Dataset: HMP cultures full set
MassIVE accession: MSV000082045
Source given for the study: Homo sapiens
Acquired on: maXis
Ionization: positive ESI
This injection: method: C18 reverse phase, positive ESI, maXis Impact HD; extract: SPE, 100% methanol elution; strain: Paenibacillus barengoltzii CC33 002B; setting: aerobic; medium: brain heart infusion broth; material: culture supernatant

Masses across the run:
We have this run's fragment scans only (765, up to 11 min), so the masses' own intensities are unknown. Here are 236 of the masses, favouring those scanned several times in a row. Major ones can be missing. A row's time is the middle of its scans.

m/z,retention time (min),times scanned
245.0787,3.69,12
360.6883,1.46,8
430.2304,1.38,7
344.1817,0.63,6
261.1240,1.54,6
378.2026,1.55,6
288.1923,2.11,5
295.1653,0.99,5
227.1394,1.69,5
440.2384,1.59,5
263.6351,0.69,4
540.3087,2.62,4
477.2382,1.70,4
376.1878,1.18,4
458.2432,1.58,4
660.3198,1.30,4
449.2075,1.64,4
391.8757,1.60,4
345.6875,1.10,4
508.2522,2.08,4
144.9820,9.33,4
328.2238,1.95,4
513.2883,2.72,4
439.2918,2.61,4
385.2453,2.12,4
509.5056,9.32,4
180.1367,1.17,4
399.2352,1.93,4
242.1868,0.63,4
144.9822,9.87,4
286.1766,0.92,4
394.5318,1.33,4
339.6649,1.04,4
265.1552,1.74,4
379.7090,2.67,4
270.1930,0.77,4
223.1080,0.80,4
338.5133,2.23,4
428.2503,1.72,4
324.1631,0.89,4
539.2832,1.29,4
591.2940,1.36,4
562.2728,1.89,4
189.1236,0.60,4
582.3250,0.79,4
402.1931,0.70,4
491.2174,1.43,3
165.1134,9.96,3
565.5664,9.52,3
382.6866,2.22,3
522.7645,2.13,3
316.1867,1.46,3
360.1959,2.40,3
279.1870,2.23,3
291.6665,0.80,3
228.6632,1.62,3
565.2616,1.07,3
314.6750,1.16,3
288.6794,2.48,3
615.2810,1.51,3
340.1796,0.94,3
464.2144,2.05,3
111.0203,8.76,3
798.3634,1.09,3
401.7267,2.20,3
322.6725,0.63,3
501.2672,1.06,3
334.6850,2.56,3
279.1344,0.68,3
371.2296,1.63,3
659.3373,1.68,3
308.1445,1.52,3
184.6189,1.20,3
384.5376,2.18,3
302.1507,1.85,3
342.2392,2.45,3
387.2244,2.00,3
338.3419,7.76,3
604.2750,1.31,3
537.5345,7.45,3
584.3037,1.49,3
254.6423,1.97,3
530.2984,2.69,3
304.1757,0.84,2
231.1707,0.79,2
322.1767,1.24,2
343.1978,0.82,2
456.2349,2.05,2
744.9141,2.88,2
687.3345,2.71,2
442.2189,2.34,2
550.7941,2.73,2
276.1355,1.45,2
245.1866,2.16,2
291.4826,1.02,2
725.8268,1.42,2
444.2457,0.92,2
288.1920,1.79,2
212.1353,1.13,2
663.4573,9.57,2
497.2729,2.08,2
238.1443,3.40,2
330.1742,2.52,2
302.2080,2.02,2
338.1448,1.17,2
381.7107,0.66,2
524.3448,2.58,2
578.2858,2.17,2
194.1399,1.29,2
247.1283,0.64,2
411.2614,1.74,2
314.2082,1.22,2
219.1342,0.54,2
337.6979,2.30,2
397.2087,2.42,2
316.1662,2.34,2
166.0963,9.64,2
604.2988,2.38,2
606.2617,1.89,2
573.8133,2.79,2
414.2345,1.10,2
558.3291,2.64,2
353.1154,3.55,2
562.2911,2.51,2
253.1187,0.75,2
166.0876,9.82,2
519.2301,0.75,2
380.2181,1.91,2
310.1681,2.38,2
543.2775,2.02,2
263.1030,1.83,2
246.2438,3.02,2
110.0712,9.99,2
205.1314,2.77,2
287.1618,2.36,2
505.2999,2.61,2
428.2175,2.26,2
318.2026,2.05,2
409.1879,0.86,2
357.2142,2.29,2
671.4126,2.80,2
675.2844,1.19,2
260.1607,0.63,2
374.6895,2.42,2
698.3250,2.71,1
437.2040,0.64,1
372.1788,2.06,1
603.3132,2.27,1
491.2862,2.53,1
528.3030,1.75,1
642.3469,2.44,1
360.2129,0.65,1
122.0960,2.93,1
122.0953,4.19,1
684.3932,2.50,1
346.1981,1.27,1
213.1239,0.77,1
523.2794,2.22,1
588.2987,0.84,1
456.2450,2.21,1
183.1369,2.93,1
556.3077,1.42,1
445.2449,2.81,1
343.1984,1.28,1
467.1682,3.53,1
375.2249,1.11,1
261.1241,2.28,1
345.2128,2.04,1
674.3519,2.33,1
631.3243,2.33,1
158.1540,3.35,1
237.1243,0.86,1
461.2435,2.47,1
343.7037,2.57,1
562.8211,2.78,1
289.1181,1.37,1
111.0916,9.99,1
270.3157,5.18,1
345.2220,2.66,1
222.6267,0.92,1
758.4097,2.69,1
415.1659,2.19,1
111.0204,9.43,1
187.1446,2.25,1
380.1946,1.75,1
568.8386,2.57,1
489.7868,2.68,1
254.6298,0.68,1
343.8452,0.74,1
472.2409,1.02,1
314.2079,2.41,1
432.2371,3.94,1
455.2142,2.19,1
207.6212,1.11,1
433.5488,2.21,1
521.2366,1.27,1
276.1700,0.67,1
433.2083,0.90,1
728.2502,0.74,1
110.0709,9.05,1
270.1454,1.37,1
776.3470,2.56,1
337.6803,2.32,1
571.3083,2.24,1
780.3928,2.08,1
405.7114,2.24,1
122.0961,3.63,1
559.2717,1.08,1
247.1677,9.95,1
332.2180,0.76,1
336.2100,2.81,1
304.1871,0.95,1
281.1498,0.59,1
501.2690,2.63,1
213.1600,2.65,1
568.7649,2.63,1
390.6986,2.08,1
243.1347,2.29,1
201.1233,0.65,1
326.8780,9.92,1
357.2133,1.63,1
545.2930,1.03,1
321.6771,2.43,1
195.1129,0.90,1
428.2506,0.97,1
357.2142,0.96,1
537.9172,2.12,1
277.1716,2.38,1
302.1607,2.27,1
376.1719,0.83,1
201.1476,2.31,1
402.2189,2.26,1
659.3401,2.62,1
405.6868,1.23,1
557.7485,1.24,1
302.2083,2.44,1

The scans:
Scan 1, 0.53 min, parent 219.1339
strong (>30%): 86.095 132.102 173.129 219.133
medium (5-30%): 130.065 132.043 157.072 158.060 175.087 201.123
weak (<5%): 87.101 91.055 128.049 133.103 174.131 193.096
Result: Tentative: Serylleucine (C9H18N2O4, [M+H]+), CC(C)CC(NC(=O)C(N)CO)C(=O)O, or a close isomer. Compound class: Organic acids and derivatives / Carboxylic acids and derivatives.
Peaks:
  86.095 C5H12N+
  132.102 C6H14NO2+ (C3H5NO2 lost)
  173.129 C8H17N2O2+ (CH2O2 lost)
  201.123 C9H17N2O3+ (H2O lost)
  219.133 C9H19N2O4+ precursor

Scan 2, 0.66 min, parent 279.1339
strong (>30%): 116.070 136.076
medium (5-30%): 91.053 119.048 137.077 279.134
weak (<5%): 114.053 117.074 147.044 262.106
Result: Level 2: tyrosyl-proline | C14H18N2O4 | [M+H]+ | O=C(C(N)Cc1ccc(O)cc1)N1CCCC1C(=O)O. Belongs to Carboxylic acids and derivatives.
Peaks:
  91.053 C7H7+ benzyl/tropylium
  116.070 C5H10NO2+ (piece *N1CCCC1C(=O)O)
  119.048 C8H7O+
  136.076 C8H10NO+ tyrosine immonium
  147.044 C9H7O2+
  262.106 C14H16NO4+ (NH3 lost)
  279.134 C14H19N2O4+ precursor

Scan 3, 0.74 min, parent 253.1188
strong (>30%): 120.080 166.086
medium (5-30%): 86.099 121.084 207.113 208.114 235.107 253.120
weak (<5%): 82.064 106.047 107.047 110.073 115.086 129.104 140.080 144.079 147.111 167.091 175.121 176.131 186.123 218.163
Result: Tentative: Ser-phe (C12H16N2O4, [M+H]+), NC(CO)C(=O)NC(Cc1ccccc1)C(=O)O, or a close isomer. Compound class: Carboxylic acids and derivatives.
Peaks:
  120.080 C8H10N+
  166.086 C9H12NO2+ (C3H5NO2 lost)
  207.113 C11H15N2O2+ (CH2O2 lost)
  235.107 C12H15N2O3+ (H2O lost)
  253.120 C12H17N2O4+ precursor

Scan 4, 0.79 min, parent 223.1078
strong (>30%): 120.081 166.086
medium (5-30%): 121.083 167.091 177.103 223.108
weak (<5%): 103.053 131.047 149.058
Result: Glycyl-L-phenylalanine, C11H14N2O3, [M+H]+, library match (level 2). SMILES c1ccc(CC(NC(=O)CN)C(=O)O)cc1. Class: Organic acids and derivatives / Carboxylic acids and derivatives.
Peaks:
  103.053 C8H7+
  120.081 C8H10N+ phenylalanine immonium
  149.058 C9H9O2+ (piece *C(Cc1ccccc1)C(=O)O)
  166.086 C9H12NO2+ (piece *NC(Cc1ccccc1)C(=O)O)
  177.103 C10H13N2O+ (CH2O2 lost)
  223.108 C11H15N2O3+ precursor

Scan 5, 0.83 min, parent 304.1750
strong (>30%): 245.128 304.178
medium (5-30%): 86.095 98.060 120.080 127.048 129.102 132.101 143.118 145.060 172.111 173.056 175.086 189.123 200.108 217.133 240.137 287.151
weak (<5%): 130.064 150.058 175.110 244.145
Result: [M+H]+ of C15H21N5O2; probably N=C(N)NCCCC1NC(=O)C(Cc2ccccc2)NC1=O or a near isomer. Estimated probability 0.74. Likely class: Carboxylic acids and derivatives.
Peaks:
  86.095 C5H12N+
  98.060 C5H8NO+
  120.080 C8H10N+
  129.102 C6H13N2O+
  130.064 C9H8N+
  132.101 C6H14NO2+
  143.118 C7H15N2O+
  172.111 C12H14N+
  175.086 C10H11N2O+
  200.108 C13H14NO+
  217.133 C13H17N2O+ (C2H5N3O lost)
  240.137 C14H16N4+•
  244.145 C14H18N3O+ (CH4N2O lost)
  245.128 C14H17N2O2+ (CH5N3 lost)
  287.151 C15H19N4O2+ (NH3 lost)
  304.178 C15H22N5O2+ precursor

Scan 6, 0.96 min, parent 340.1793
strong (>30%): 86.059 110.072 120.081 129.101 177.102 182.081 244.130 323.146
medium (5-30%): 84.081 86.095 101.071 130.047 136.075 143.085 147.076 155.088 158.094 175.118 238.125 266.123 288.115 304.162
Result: Tentatively Alogliptin, Cn1c(=O)cc(N2CCCC(N)C2)n(Cc2ccccc2C#N)c1=O or a related isomer (C18H21N5O2, [M+H]+). A better scan would help confirm this. Estimated probability 0.68.
Chance of each structure for C18H21N5O2 [M+H]+:
  Alogliptin, Cn1c(=O)cc(N2CCCC(N)C2)n(Cc2ccccc2C#N)c1=O (0.36)
  not listed (0.64)
Peaks:
  84.081 C5H10N+
  86.059 C4H8NO+
  86.095 C5H12N+
  101.071 C4H9N2O+
  110.072 C5H8N3+
  120.081 C8H10N+
  129.101 C6H13N2O+
  136.075 C8H10NO+
  143.085 C11H11+
  175.118 C6H15N4O2+
  177.102 C10H13N2O+
  244.130 C13H16N4O+•

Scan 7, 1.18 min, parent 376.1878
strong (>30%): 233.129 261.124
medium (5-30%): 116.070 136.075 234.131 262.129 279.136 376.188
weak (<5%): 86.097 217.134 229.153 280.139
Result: [M+H]+ of C19H25N3O5; probably Pro-Tyr-Pro, O=C(NC(Cc1ccc(O)cc1)C(=O)N1CCCC1C(=O)O)C1CCCN1 or a near isomer. Estimated probability 0.74.
Peaks:
  116.070 C5H10NO2+
  136.075 C8H10NO+
  233.129 C13H17N2O2+
  261.124 C14H17N2O3+
  376.188 C19H26N3O5+ precursor

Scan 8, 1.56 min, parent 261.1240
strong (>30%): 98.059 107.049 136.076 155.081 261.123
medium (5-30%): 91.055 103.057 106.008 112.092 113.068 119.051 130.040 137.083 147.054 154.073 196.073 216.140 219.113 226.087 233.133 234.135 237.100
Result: [M+H]+ of C14H16N2O3; probably cyclo(tyrosyl-prolyl), O=C1NC(Cc2ccc(O)cc2)C(=O)N2CCCC12 or a near isomer. Estimated probability 0.80. Likely class: Carboxylic acids and derivatives.
Peaks:
  91.055 C7H7+
  98.059 C5H8NO+
  107.049 C7H7O+
  136.076 C8H10NO+
  137.083 C8H11NO+•
  154.073 C7H10N2O2+•
  155.081 C7H11N2O2+
  219.113 C12H15N2O2+ (C2H2O lost)
  226.087 C14H12NO2+ (H2O + NH3 lost)
  261.123 C14H17N2O3+ precursor

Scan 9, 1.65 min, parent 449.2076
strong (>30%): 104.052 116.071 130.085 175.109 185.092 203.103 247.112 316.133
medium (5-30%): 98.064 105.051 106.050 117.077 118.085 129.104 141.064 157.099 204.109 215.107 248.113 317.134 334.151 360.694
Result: [M+H]+ of C18H32N4O7S; probably CSCCC(NC(=O)C(NC(=O)C(N)C(C)O)C(C)O)C(=O)N1CCCC1C(=O)O or a near isomer. Estimated probability 0.77. Likely class: Carboxylic acids and derivatives.
Peaks:
  104.052 C4H10NS+
  106.050 C3H8NO3+
  116.071 C5H10NO2+
  130.085 C6H12NO2+
  175.109 C10H13N3+•
  185.092 C8H13N2O3+
  203.103 C8H15N2O4+
  215.107 C14H15O2+
  247.112 C10H19N2O3S+
  316.133 C13H22N3O4S+
  334.151 C17H22N2O5+•

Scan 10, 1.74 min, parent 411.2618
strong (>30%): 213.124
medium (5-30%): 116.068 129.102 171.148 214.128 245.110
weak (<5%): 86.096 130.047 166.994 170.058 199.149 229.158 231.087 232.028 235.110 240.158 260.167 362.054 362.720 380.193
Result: [M+H]+ of C20H34N4O5; probably CC(C)C(N)C(=O)NC(C(=O)N1CCCC1C(=O)N1CCCC1C(=O)O)C(C)C or a near isomer. Estimated probability 0.74. Likely class: Polypeptides.
Peaks:
  129.102 C6H13N2O+
  171.148 C9H19N2O+
  199.149 C15H19+
  213.124 C10H17N2O3+

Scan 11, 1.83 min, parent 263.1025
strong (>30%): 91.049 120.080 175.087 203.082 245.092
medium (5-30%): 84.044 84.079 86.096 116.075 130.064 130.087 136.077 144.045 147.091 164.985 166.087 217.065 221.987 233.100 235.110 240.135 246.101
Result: Tentatively O=C(O)CC1NC(=O)C(Cc2ccccc2)NC1=O or a related isomer (C13H14N2O4, [M+H]+). Estimated probability 0.63.
Peaks:
  84.044 C4H6NO+
  91.049 C2H7N2O2+
  120.080 C8H10N+
  144.045 C9H6NO+
  147.091 C9H11N2+
  166.087 C9H12NO2+ (C4H3NO2 lost)
  175.087 C10H11N2O+ (C3H4O3 lost)
  203.082 C11H11N2O2+ (C2H4O2 lost)
  245.092 C13H13N2O3+ (H2O lost)
  246.101 C13H14N2O3+•

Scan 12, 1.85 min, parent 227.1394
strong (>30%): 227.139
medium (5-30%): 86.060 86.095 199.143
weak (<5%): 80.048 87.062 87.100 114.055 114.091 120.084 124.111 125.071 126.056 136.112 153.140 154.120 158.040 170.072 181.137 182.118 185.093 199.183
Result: Level 2: cyclo(L-Leu-L-4-Hyp) | C11H18N2O3 | [M+H]+ | CC(C)CC1NC(=O)C2CC(O)CN2C1=O A positional isomer or stereoisomer could give the same spectrum. Class: Organic acids and derivatives / Carboxylic acids and derivatives.
Peaks:
  80.048 C5H6N+
  86.060 C4H8NO+
  114.055 C5H8NO2+
  114.091 C6H12NO+
  124.111 C8H14N+
  136.112 C9H14N+ (C2H5NO3 lost)
  182.118 C10H16NO2+ (CH3NO lost)
  185.093 C8H13N2O3+ (C3H6 lost)
  199.143 C10H19N2O2+ (CO lost)
  227.139 C11H19N2O3+ precursor

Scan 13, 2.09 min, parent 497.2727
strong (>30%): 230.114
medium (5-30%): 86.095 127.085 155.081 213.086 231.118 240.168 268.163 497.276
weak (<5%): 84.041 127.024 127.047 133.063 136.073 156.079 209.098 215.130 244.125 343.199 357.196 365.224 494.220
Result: Tentatively CCC(C)C(NC(=O)C1CCCN1C(=O)CN)C(=O)N1CCCC1C(=O)NC(CC(N)=O)C(=O)O or a related isomer (C22H36N6O7, [M+H]+). Estimated probability 0.52. Likely class: Polypeptides.
Peaks:
  86.095 C5H12N+
  155.081 C7H11N2O2+
  213.086 C9H13N2O4+
  230.114 C9H16N3O4+
  240.168 C7H22N5O4+
  497.276 C22H37N6O7+ precursor

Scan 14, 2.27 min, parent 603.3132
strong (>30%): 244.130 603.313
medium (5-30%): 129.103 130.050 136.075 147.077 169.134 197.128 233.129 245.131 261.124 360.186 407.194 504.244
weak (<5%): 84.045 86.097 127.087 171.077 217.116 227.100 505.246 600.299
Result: [M+H]+ of C29H42N6O8; probably CC(C)C(N)C(=O)N1CCCC1C(=O)NC(Cc1ccc(O)cc1)C(=O)N1CCCC1C(=O)NC(CCC(N)=O)C(=O)O or a near isomer. Estimated probability 0.74. Likely class: Polypeptides.
Peaks:
  84.045 C4H6NO+
  86.097 C5H12N+
  127.087 C6H11N2O+
  129.103 C6H13N2O+
  130.050 C5H8NO3+
  136.075 C8H10NO+
  147.077 C5H11N2O3+
  169.134 C9H17N2O+
  171.077 C7H11N2O3+
  197.128 C10H17N2O2+
  233.129 C13H17N2O2+
  244.130 C10H18N3O4+
  261.124 C14H17N2O3+
  360.186 C14H26N5O6+
  504.244 C24H34N5O7+ (C5H9NO lost)
  505.246 C28H33N4O5+
  603.313 C29H43N6O8+ precursor

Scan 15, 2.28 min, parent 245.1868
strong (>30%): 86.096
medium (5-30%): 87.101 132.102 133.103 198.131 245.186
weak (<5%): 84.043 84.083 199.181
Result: Level 2: Leucylleucine | C12H24N2O3 | [M+H]+ | CC(C)CC(N)C(=O)NC(CC(C)C)C(=O)O The isomer H-Leu-Ile-OH (CCC(C)C(NC(=O)C(N)CC(C)C)C(=O)O) fits about as well. (Organic acids and derivatives > Carboxylic acids and derivatives).
Peaks:
  86.096 C5H12N+
  132.102 C6H14NO2+
  199.181 C11H23N2O+ (CH2O2 lost)
  245.186 C12H25N2O3+ precursor

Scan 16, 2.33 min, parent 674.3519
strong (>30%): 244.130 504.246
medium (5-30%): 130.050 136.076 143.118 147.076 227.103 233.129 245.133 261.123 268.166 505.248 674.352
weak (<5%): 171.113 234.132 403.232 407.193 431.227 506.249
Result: Tentatively CC(N)C(=O)NC(C(=O)N1CCCC1C(=O)NC(Cc1ccc(O)cc1)C(=O)N1CCCC1C(=O)NC(CCC(N)=O)C(=O)O)C(C)C or a related isomer (C32H47N7O9, [M+H]+). Estimated probability 0.51.
Peaks:
  130.050 C5H8NO3+
  136.076 C8H10NO+
  143.118 C7H15N2O+
  147.076 C5H11N2O3+
  233.129 C13H17N2O2+
  261.123 C14H17N2O3+
  268.166 C13H22N3O3+

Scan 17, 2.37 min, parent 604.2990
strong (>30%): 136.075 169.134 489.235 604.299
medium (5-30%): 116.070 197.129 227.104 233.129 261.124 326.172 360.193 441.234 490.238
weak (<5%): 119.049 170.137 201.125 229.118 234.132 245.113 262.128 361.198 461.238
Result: [M+H]+ of C29H41N5O9; probably beta-casochemotide-1, CC(C)C(NC(=O)C1CCCN1C(=O)C(N)Cc1ccc(O)cc1)C(=O)NC(CCC(=O)O)C(=O)N1CCCC1C(=O)O or a near isomer. Estimated probability 0.78. Likely class: Polypeptides.
Peaks:
  116.070 C5H10NO2+
  119.049 C8H7O+
  136.075 C8H10NO+
  169.134 C9H17N2O+
  197.129 C10H17N2O2+
  227.104 C10H15N2O4+
  229.118 C10H17N2O4+
  233.129 C13H17N2O2+
  245.113 C10H17N2O5+
  261.124 C14H17N2O3+
  326.172 C15H24N3O5+
  461.238 C23H33N4O6+
  489.235 C24H33N4O7+
  604.299 C29H42N5O9+ precursor

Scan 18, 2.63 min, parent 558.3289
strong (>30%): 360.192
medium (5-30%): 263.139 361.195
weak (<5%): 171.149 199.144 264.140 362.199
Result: [M+H]+ of C29H43N5O6; probably CC(C)C(N)C(=O)NC(C(=O)N1CCCC1C(=O)N1CCCC1C(=O)NC(Cc1ccccc1)C(=O)O)C(C)C or a near isomer. Estimated probability 0.78. Likely class: Polypeptides.
Peaks:
  199.144 C10H19N2O2+
  263.139 C14H19N2O3+
  360.192 C19H26N3O4+

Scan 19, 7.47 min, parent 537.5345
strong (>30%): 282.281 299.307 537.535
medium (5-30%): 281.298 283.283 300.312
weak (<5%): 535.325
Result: Tentatively N-[2-(hexadecanoylamino)ethyl]hexadecanamide, CCCCCCCCCCCCCCCC(=O)NCCNC(=O)CCCCCCCCCCCCCCC or a related isomer (C34H68N2O2, [M+H]+). Estimated probability 0.67. Likely class: Fatty Acyls.
Peaks:
  282.281 C18H36NO+
  299.307 C18H39N2O+
  537.535 C34H69N2O2+ precursor

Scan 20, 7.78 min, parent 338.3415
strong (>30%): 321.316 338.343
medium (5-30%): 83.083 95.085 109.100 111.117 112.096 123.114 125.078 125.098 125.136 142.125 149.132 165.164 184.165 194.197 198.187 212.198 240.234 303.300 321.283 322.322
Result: Likely the lipid FA 22:1 amide (C22H43NO, [M+H]+).

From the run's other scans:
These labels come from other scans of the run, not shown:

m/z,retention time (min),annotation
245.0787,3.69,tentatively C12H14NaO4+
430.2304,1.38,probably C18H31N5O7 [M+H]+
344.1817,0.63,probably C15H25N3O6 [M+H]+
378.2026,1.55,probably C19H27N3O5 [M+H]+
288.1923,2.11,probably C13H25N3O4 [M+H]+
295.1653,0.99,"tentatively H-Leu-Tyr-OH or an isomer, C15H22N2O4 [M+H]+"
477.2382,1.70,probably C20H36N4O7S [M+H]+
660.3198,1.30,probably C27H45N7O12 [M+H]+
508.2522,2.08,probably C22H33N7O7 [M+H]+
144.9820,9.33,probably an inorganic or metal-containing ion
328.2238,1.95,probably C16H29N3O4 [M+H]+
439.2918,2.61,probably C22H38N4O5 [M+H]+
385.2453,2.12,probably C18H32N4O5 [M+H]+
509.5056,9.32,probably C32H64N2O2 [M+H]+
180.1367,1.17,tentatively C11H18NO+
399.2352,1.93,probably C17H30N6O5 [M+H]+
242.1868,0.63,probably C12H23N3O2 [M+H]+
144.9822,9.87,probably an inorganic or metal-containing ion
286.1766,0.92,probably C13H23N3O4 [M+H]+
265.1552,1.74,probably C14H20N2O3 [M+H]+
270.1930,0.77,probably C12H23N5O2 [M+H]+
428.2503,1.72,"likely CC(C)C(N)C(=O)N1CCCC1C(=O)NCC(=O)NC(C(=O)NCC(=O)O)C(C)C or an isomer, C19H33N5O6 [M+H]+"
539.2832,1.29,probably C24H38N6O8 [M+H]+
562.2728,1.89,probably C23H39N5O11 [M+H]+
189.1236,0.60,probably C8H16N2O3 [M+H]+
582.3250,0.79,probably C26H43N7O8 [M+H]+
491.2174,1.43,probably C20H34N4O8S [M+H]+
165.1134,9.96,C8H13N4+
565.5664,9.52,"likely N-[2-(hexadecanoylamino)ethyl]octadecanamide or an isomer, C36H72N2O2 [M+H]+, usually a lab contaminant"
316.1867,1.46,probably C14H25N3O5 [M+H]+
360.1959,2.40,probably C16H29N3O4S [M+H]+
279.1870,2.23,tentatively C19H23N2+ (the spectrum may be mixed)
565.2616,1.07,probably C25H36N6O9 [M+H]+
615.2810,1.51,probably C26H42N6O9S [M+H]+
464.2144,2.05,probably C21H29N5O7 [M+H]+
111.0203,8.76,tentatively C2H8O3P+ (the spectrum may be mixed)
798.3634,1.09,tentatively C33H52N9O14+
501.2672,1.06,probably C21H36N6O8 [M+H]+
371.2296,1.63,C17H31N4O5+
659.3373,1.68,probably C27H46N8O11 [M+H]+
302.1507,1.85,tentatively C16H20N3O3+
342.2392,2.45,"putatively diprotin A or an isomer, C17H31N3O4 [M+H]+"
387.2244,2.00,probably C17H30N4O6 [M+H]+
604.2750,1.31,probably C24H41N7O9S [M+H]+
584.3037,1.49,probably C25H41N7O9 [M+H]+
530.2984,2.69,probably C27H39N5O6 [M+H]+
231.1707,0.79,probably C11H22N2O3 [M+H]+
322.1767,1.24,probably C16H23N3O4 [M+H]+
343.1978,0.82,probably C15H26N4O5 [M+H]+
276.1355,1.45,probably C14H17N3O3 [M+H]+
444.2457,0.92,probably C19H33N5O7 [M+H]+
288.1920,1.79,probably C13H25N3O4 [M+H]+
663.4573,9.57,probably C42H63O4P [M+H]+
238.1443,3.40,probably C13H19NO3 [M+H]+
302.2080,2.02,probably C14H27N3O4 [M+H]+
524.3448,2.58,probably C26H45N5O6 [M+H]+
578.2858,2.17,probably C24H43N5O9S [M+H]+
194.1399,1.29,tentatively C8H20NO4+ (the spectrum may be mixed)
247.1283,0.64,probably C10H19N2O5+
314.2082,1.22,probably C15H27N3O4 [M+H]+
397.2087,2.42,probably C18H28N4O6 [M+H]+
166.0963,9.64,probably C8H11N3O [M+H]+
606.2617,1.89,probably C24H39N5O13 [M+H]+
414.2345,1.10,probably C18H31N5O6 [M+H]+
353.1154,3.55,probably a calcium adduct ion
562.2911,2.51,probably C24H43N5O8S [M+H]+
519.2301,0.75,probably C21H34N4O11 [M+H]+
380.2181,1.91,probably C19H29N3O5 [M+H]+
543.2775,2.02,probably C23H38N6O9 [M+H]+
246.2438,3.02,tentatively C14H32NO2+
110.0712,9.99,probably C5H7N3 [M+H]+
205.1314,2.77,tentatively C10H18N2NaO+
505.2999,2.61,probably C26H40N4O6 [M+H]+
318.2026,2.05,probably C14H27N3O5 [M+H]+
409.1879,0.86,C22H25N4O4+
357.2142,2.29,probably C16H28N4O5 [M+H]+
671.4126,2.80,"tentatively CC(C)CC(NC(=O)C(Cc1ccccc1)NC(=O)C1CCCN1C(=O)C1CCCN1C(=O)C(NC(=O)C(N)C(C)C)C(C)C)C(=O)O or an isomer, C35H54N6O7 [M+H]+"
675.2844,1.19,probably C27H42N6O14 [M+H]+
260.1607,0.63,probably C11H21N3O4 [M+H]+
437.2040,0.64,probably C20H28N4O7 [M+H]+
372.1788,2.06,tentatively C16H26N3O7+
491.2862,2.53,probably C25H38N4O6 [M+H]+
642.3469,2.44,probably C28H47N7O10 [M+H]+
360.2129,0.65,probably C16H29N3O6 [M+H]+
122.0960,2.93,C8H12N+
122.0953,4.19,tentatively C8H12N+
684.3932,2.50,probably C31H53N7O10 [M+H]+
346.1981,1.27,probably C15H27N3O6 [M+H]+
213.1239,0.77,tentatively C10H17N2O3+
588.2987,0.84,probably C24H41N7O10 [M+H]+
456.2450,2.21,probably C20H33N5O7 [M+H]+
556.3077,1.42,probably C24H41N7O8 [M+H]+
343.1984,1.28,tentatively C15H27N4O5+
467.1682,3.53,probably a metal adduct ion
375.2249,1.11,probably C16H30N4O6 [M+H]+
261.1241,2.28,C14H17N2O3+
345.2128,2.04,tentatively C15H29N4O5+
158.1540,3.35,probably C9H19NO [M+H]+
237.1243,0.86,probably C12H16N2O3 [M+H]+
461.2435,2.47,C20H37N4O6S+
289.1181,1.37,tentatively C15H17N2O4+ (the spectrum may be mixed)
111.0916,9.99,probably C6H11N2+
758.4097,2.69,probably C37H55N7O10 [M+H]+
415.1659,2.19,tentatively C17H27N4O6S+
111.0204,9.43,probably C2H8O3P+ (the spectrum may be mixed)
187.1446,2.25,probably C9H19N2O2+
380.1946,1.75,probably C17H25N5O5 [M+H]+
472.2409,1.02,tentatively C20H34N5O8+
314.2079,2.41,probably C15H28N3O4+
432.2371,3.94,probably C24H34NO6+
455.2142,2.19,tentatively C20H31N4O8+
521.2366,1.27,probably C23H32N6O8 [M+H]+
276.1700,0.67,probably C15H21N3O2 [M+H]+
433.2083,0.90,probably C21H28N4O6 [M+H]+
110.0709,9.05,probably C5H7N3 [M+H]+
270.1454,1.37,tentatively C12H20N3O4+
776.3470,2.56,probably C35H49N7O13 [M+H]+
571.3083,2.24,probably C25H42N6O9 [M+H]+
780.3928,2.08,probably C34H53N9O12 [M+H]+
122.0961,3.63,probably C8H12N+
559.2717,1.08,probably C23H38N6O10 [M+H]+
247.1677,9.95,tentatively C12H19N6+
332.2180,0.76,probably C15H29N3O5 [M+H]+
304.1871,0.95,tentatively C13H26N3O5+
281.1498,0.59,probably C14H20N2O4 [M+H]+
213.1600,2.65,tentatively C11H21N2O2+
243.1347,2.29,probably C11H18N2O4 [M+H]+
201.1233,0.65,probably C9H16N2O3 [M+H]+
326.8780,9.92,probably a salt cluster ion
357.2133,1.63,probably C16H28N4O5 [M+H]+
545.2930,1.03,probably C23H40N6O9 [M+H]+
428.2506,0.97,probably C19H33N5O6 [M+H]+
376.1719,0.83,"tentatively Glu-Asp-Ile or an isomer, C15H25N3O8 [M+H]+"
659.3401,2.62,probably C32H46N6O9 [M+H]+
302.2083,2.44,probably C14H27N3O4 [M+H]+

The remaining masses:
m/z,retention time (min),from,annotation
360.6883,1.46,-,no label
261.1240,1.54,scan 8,"likely cyclo(tyrosyl-prolyl) or an isomer, C14H16N2O3 [M+H]+"
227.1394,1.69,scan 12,"putatively cyclo(L-Leu-L-4-Hyp) or an isomer, C11H18N2O3 [M+H]+"
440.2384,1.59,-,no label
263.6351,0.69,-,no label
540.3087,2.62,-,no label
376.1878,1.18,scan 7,"likely Pro-Tyr-Pro or an isomer, C19H25N3O5 [M+H]+"
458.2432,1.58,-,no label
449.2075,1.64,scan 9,"likely CSCCC(NC(=O)C(NC(=O)C(N)C(C)O)C(C)O)C(=O)N1CCCC1C(=O)O or an isomer, C18H32N4O7S [M+H]+"
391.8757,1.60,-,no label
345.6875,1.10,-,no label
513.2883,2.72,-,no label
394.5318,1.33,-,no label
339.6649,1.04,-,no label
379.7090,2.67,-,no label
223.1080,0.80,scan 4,"putatively Glycyl-L-phenylalanine, C11H14N2O3 [M+H]+"
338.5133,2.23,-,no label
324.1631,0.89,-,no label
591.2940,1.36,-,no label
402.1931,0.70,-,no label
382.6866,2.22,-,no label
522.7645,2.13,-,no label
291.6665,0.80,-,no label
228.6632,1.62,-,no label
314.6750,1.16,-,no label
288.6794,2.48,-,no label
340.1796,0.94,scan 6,"tentatively Alogliptin or an isomer, C18H21N5O2 [M+H]+"
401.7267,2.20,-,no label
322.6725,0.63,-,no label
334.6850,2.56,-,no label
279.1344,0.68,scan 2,"putatively tyrosyl-proline, C14H18N2O4 [M+H]+"
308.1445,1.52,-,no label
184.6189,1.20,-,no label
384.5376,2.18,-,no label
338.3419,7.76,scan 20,"likely FA 22:1 amide, C22H43NO [M+H]+, usually a lab contaminant"
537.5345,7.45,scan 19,"tentatively N-[2-(hexadecanoylamino)ethyl]hexadecanamide or an isomer, C34H68N2O2 [M+H]+, usually a lab contaminant"
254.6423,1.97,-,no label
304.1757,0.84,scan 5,"likely N=C(N)NCCCC1NC(=O)C(Cc2ccccc2)NC1=O or an isomer, C15H21N5O2 [M+H]+"
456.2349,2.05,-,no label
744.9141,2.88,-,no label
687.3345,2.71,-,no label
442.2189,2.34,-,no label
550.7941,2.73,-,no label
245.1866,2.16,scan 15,"putatively Leucylleucine or an isomer, C12H24N2O3 [M+H]+"
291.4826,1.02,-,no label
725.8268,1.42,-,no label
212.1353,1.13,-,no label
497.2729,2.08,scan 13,"tentatively CCC(C)C(NC(=O)C1CCCN1C(=O)CN)C(=O)N1CCCC1C(=O)NC(CC(N)=O)C(=O)O or an isomer, C22H36N6O7 [M+H]+"
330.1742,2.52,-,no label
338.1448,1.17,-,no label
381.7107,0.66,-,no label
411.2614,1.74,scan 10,"likely CC(C)C(N)C(=O)NC(C(=O)N1CCCC1C(=O)N1CCCC1C(=O)O)C(C)C or an isomer, C20H34N4O5 [M+H]+"
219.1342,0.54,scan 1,"tentatively Serylleucine or an isomer, C9H18N2O4 [M+H]+"
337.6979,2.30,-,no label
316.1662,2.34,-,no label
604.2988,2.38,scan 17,"likely beta-casochemotide-1 or an isomer, C29H41N5O9 [M+H]+"
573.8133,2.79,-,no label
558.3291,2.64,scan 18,"likely CC(C)C(N)C(=O)NC(C(=O)N1CCCC1C(=O)N1CCCC1C(=O)NC(Cc1ccccc1)C(=O)O)C(C)C or an isomer, C29H43N5O6 [M+H]+"
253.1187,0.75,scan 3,"tentatively Ser-phe or an isomer, C12H16N2O4 [M+H]+"
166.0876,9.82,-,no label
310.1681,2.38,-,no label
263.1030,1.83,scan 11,"tentatively O=C(O)CC1NC(=O)C(Cc2ccccc2)NC1=O or an isomer, C13H14N2O4 [M+H]+"
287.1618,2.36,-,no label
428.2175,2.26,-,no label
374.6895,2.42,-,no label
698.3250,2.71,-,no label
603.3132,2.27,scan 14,"likely CC(C)C(N)C(=O)N1CCCC1C(=O)NC(Cc1ccc(O)cc1)C(=O)N1CCCC1C(=O)NC(CCC(N)=O)C(=O)O or an isomer, C29H42N6O8 [M+H]+"
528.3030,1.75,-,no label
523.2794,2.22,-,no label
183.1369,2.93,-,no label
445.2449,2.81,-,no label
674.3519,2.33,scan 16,"tentatively CC(N)C(=O)NC(C(=O)N1CCCC1C(=O)NC(Cc1ccc(O)cc1)C(=O)N1CCCC1C(=O)NC(CCC(N)=O)C(=O)O)C(C)C or an isomer, C32H47N7O9 [M+H]+"
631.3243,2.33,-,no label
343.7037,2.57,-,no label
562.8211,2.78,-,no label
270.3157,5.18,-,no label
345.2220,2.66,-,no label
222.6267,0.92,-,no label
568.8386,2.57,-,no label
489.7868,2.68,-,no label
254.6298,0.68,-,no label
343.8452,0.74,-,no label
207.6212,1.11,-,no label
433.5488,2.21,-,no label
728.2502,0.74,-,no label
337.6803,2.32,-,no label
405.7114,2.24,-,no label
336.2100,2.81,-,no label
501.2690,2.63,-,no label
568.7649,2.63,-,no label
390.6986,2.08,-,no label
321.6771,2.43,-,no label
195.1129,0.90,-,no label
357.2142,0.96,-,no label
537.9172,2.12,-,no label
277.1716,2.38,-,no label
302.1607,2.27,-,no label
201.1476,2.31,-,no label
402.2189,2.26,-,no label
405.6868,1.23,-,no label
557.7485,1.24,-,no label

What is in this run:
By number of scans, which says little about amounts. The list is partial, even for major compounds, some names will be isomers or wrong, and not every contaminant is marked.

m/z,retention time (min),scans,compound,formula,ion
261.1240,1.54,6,likely cyclo(tyrosyl-prolyl) or an isomer,C14H16N2O3,[M+H]+
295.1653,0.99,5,tentatively H-Leu-Tyr-OH or an isomer,C15H22N2O4,[M+H]+
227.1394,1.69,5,putatively cyclo(L-Leu-L-4-Hyp) or an isomer,C11H18N2O3,[M+H]+
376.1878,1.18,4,likely Pro-Tyr-Pro or an isomer,C19H25N3O5,[M+H]+
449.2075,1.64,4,likely CSCCC(NC(=O)C(NC(=O)C(N)C(C)O)C(C)O)C(=O)N1CCCC1C(=O)O or an isomer,C18H32N4O7S,[M+H]+
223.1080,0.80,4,putatively Glycyl-L-phenylalanine,C11H14N2O3,[M+H]+
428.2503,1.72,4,likely CC(C)C(N)C(=O)N1CCCC1C(=O)NCC(=O)NC(C(=O)NCC(=O)O)C(C)C or an isomer,C19H33N5O6,[M+H]+
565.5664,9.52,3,"likely N-[2-(hexadecanoylamino)ethyl]octadecanamide or an isomer, usually a lab contaminant",C36H72N2O2,[M+H]+
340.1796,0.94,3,tentatively Alogliptin or an isomer,C18H21N5O2,[M+H]+
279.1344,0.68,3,putatively tyrosyl-proline,C14H18N2O4,[M+H]+
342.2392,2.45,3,putatively diprotin A or an isomer,C17H31N3O4,[M+H]+
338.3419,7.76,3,"likely FA 22:1 amide, usually a lab contaminant",C22H43NO,[M+H]+
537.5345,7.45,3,"tentatively N-[2-(hexadecanoylamino)ethyl]hexadecanamide or an isomer, usually a lab contaminant",C34H68N2O2,[M+H]+
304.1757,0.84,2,likely N=C(N)NCCCC1NC(=O)C(Cc2ccccc2)NC1=O or an isomer,C15H21N5O2,[M+H]+
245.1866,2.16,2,putatively Leucylleucine or an isomer,C12H24N2O3,[M+H]+
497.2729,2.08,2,tentatively CCC(C)C(NC(=O)C1CCCN1C(=O)CN)C(=O)N1CCCC1C(=O)NC(CC(N)=O)C(=O)O or an isomer,C22H36N6O7,[M+H]+
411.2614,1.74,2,likely CC(C)C(N)C(=O)NC(C(=O)N1CCCC1C(=O)N1CCCC1C(=O)O)C(C)C or an isomer,C20H34N4O5,[M+H]+
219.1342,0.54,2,tentatively Serylleucine or an isomer,C9H18N2O4,[M+H]+
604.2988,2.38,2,likely beta-casochemotide-1 or an isomer,C29H41N5O9,[M+H]+
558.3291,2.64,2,likely CC(C)C(N)C(=O)NC(C(=O)N1CCCC1C(=O)N1CCCC1C(=O)NC(Cc1ccccc1)C(=O)O)C(C)C or an isomer,C29H43N5O6,[M+H]+
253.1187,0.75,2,tentatively Ser-phe or an isomer,C12H16N2O4,[M+H]+
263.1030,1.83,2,tentatively O=C(O)CC1NC(=O)C(Cc2ccccc2)NC1=O or an isomer,C13H14N2O4,[M+H]+
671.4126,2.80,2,tentatively CC(C)CC(NC(=O)C(Cc1ccccc1)NC(=O)C1CCCN1C(=O)C1CCCN1C(=O)C(NC(=O)C(N)C(C)C)C(C)C)C(=O)O or an isomer,C35H54N6O7,[M+H]+
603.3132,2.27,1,likely CC(C)C(N)C(=O)N1CCCC1C(=O)NC(Cc1ccc(O)cc1)C(=O)N1CCCC1C(=O)NC(CCC(N)=O)C(=O)O or an isomer,C29H42N6O8,[M+H]+
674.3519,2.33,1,tentatively CC(N)C(=O)NC(C(=O)N1CCCC1C(=O)NC(Cc1ccc(O)cc1)C(=O)N1CCCC1C(=O)NC(CCC(N)=O)C(=O)O)C(C)C or an isomer,C32H47N7O9,[M+H]+
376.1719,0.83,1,tentatively Glu-Asp-Ile or an isomer,C15H25N3O8,[M+H]+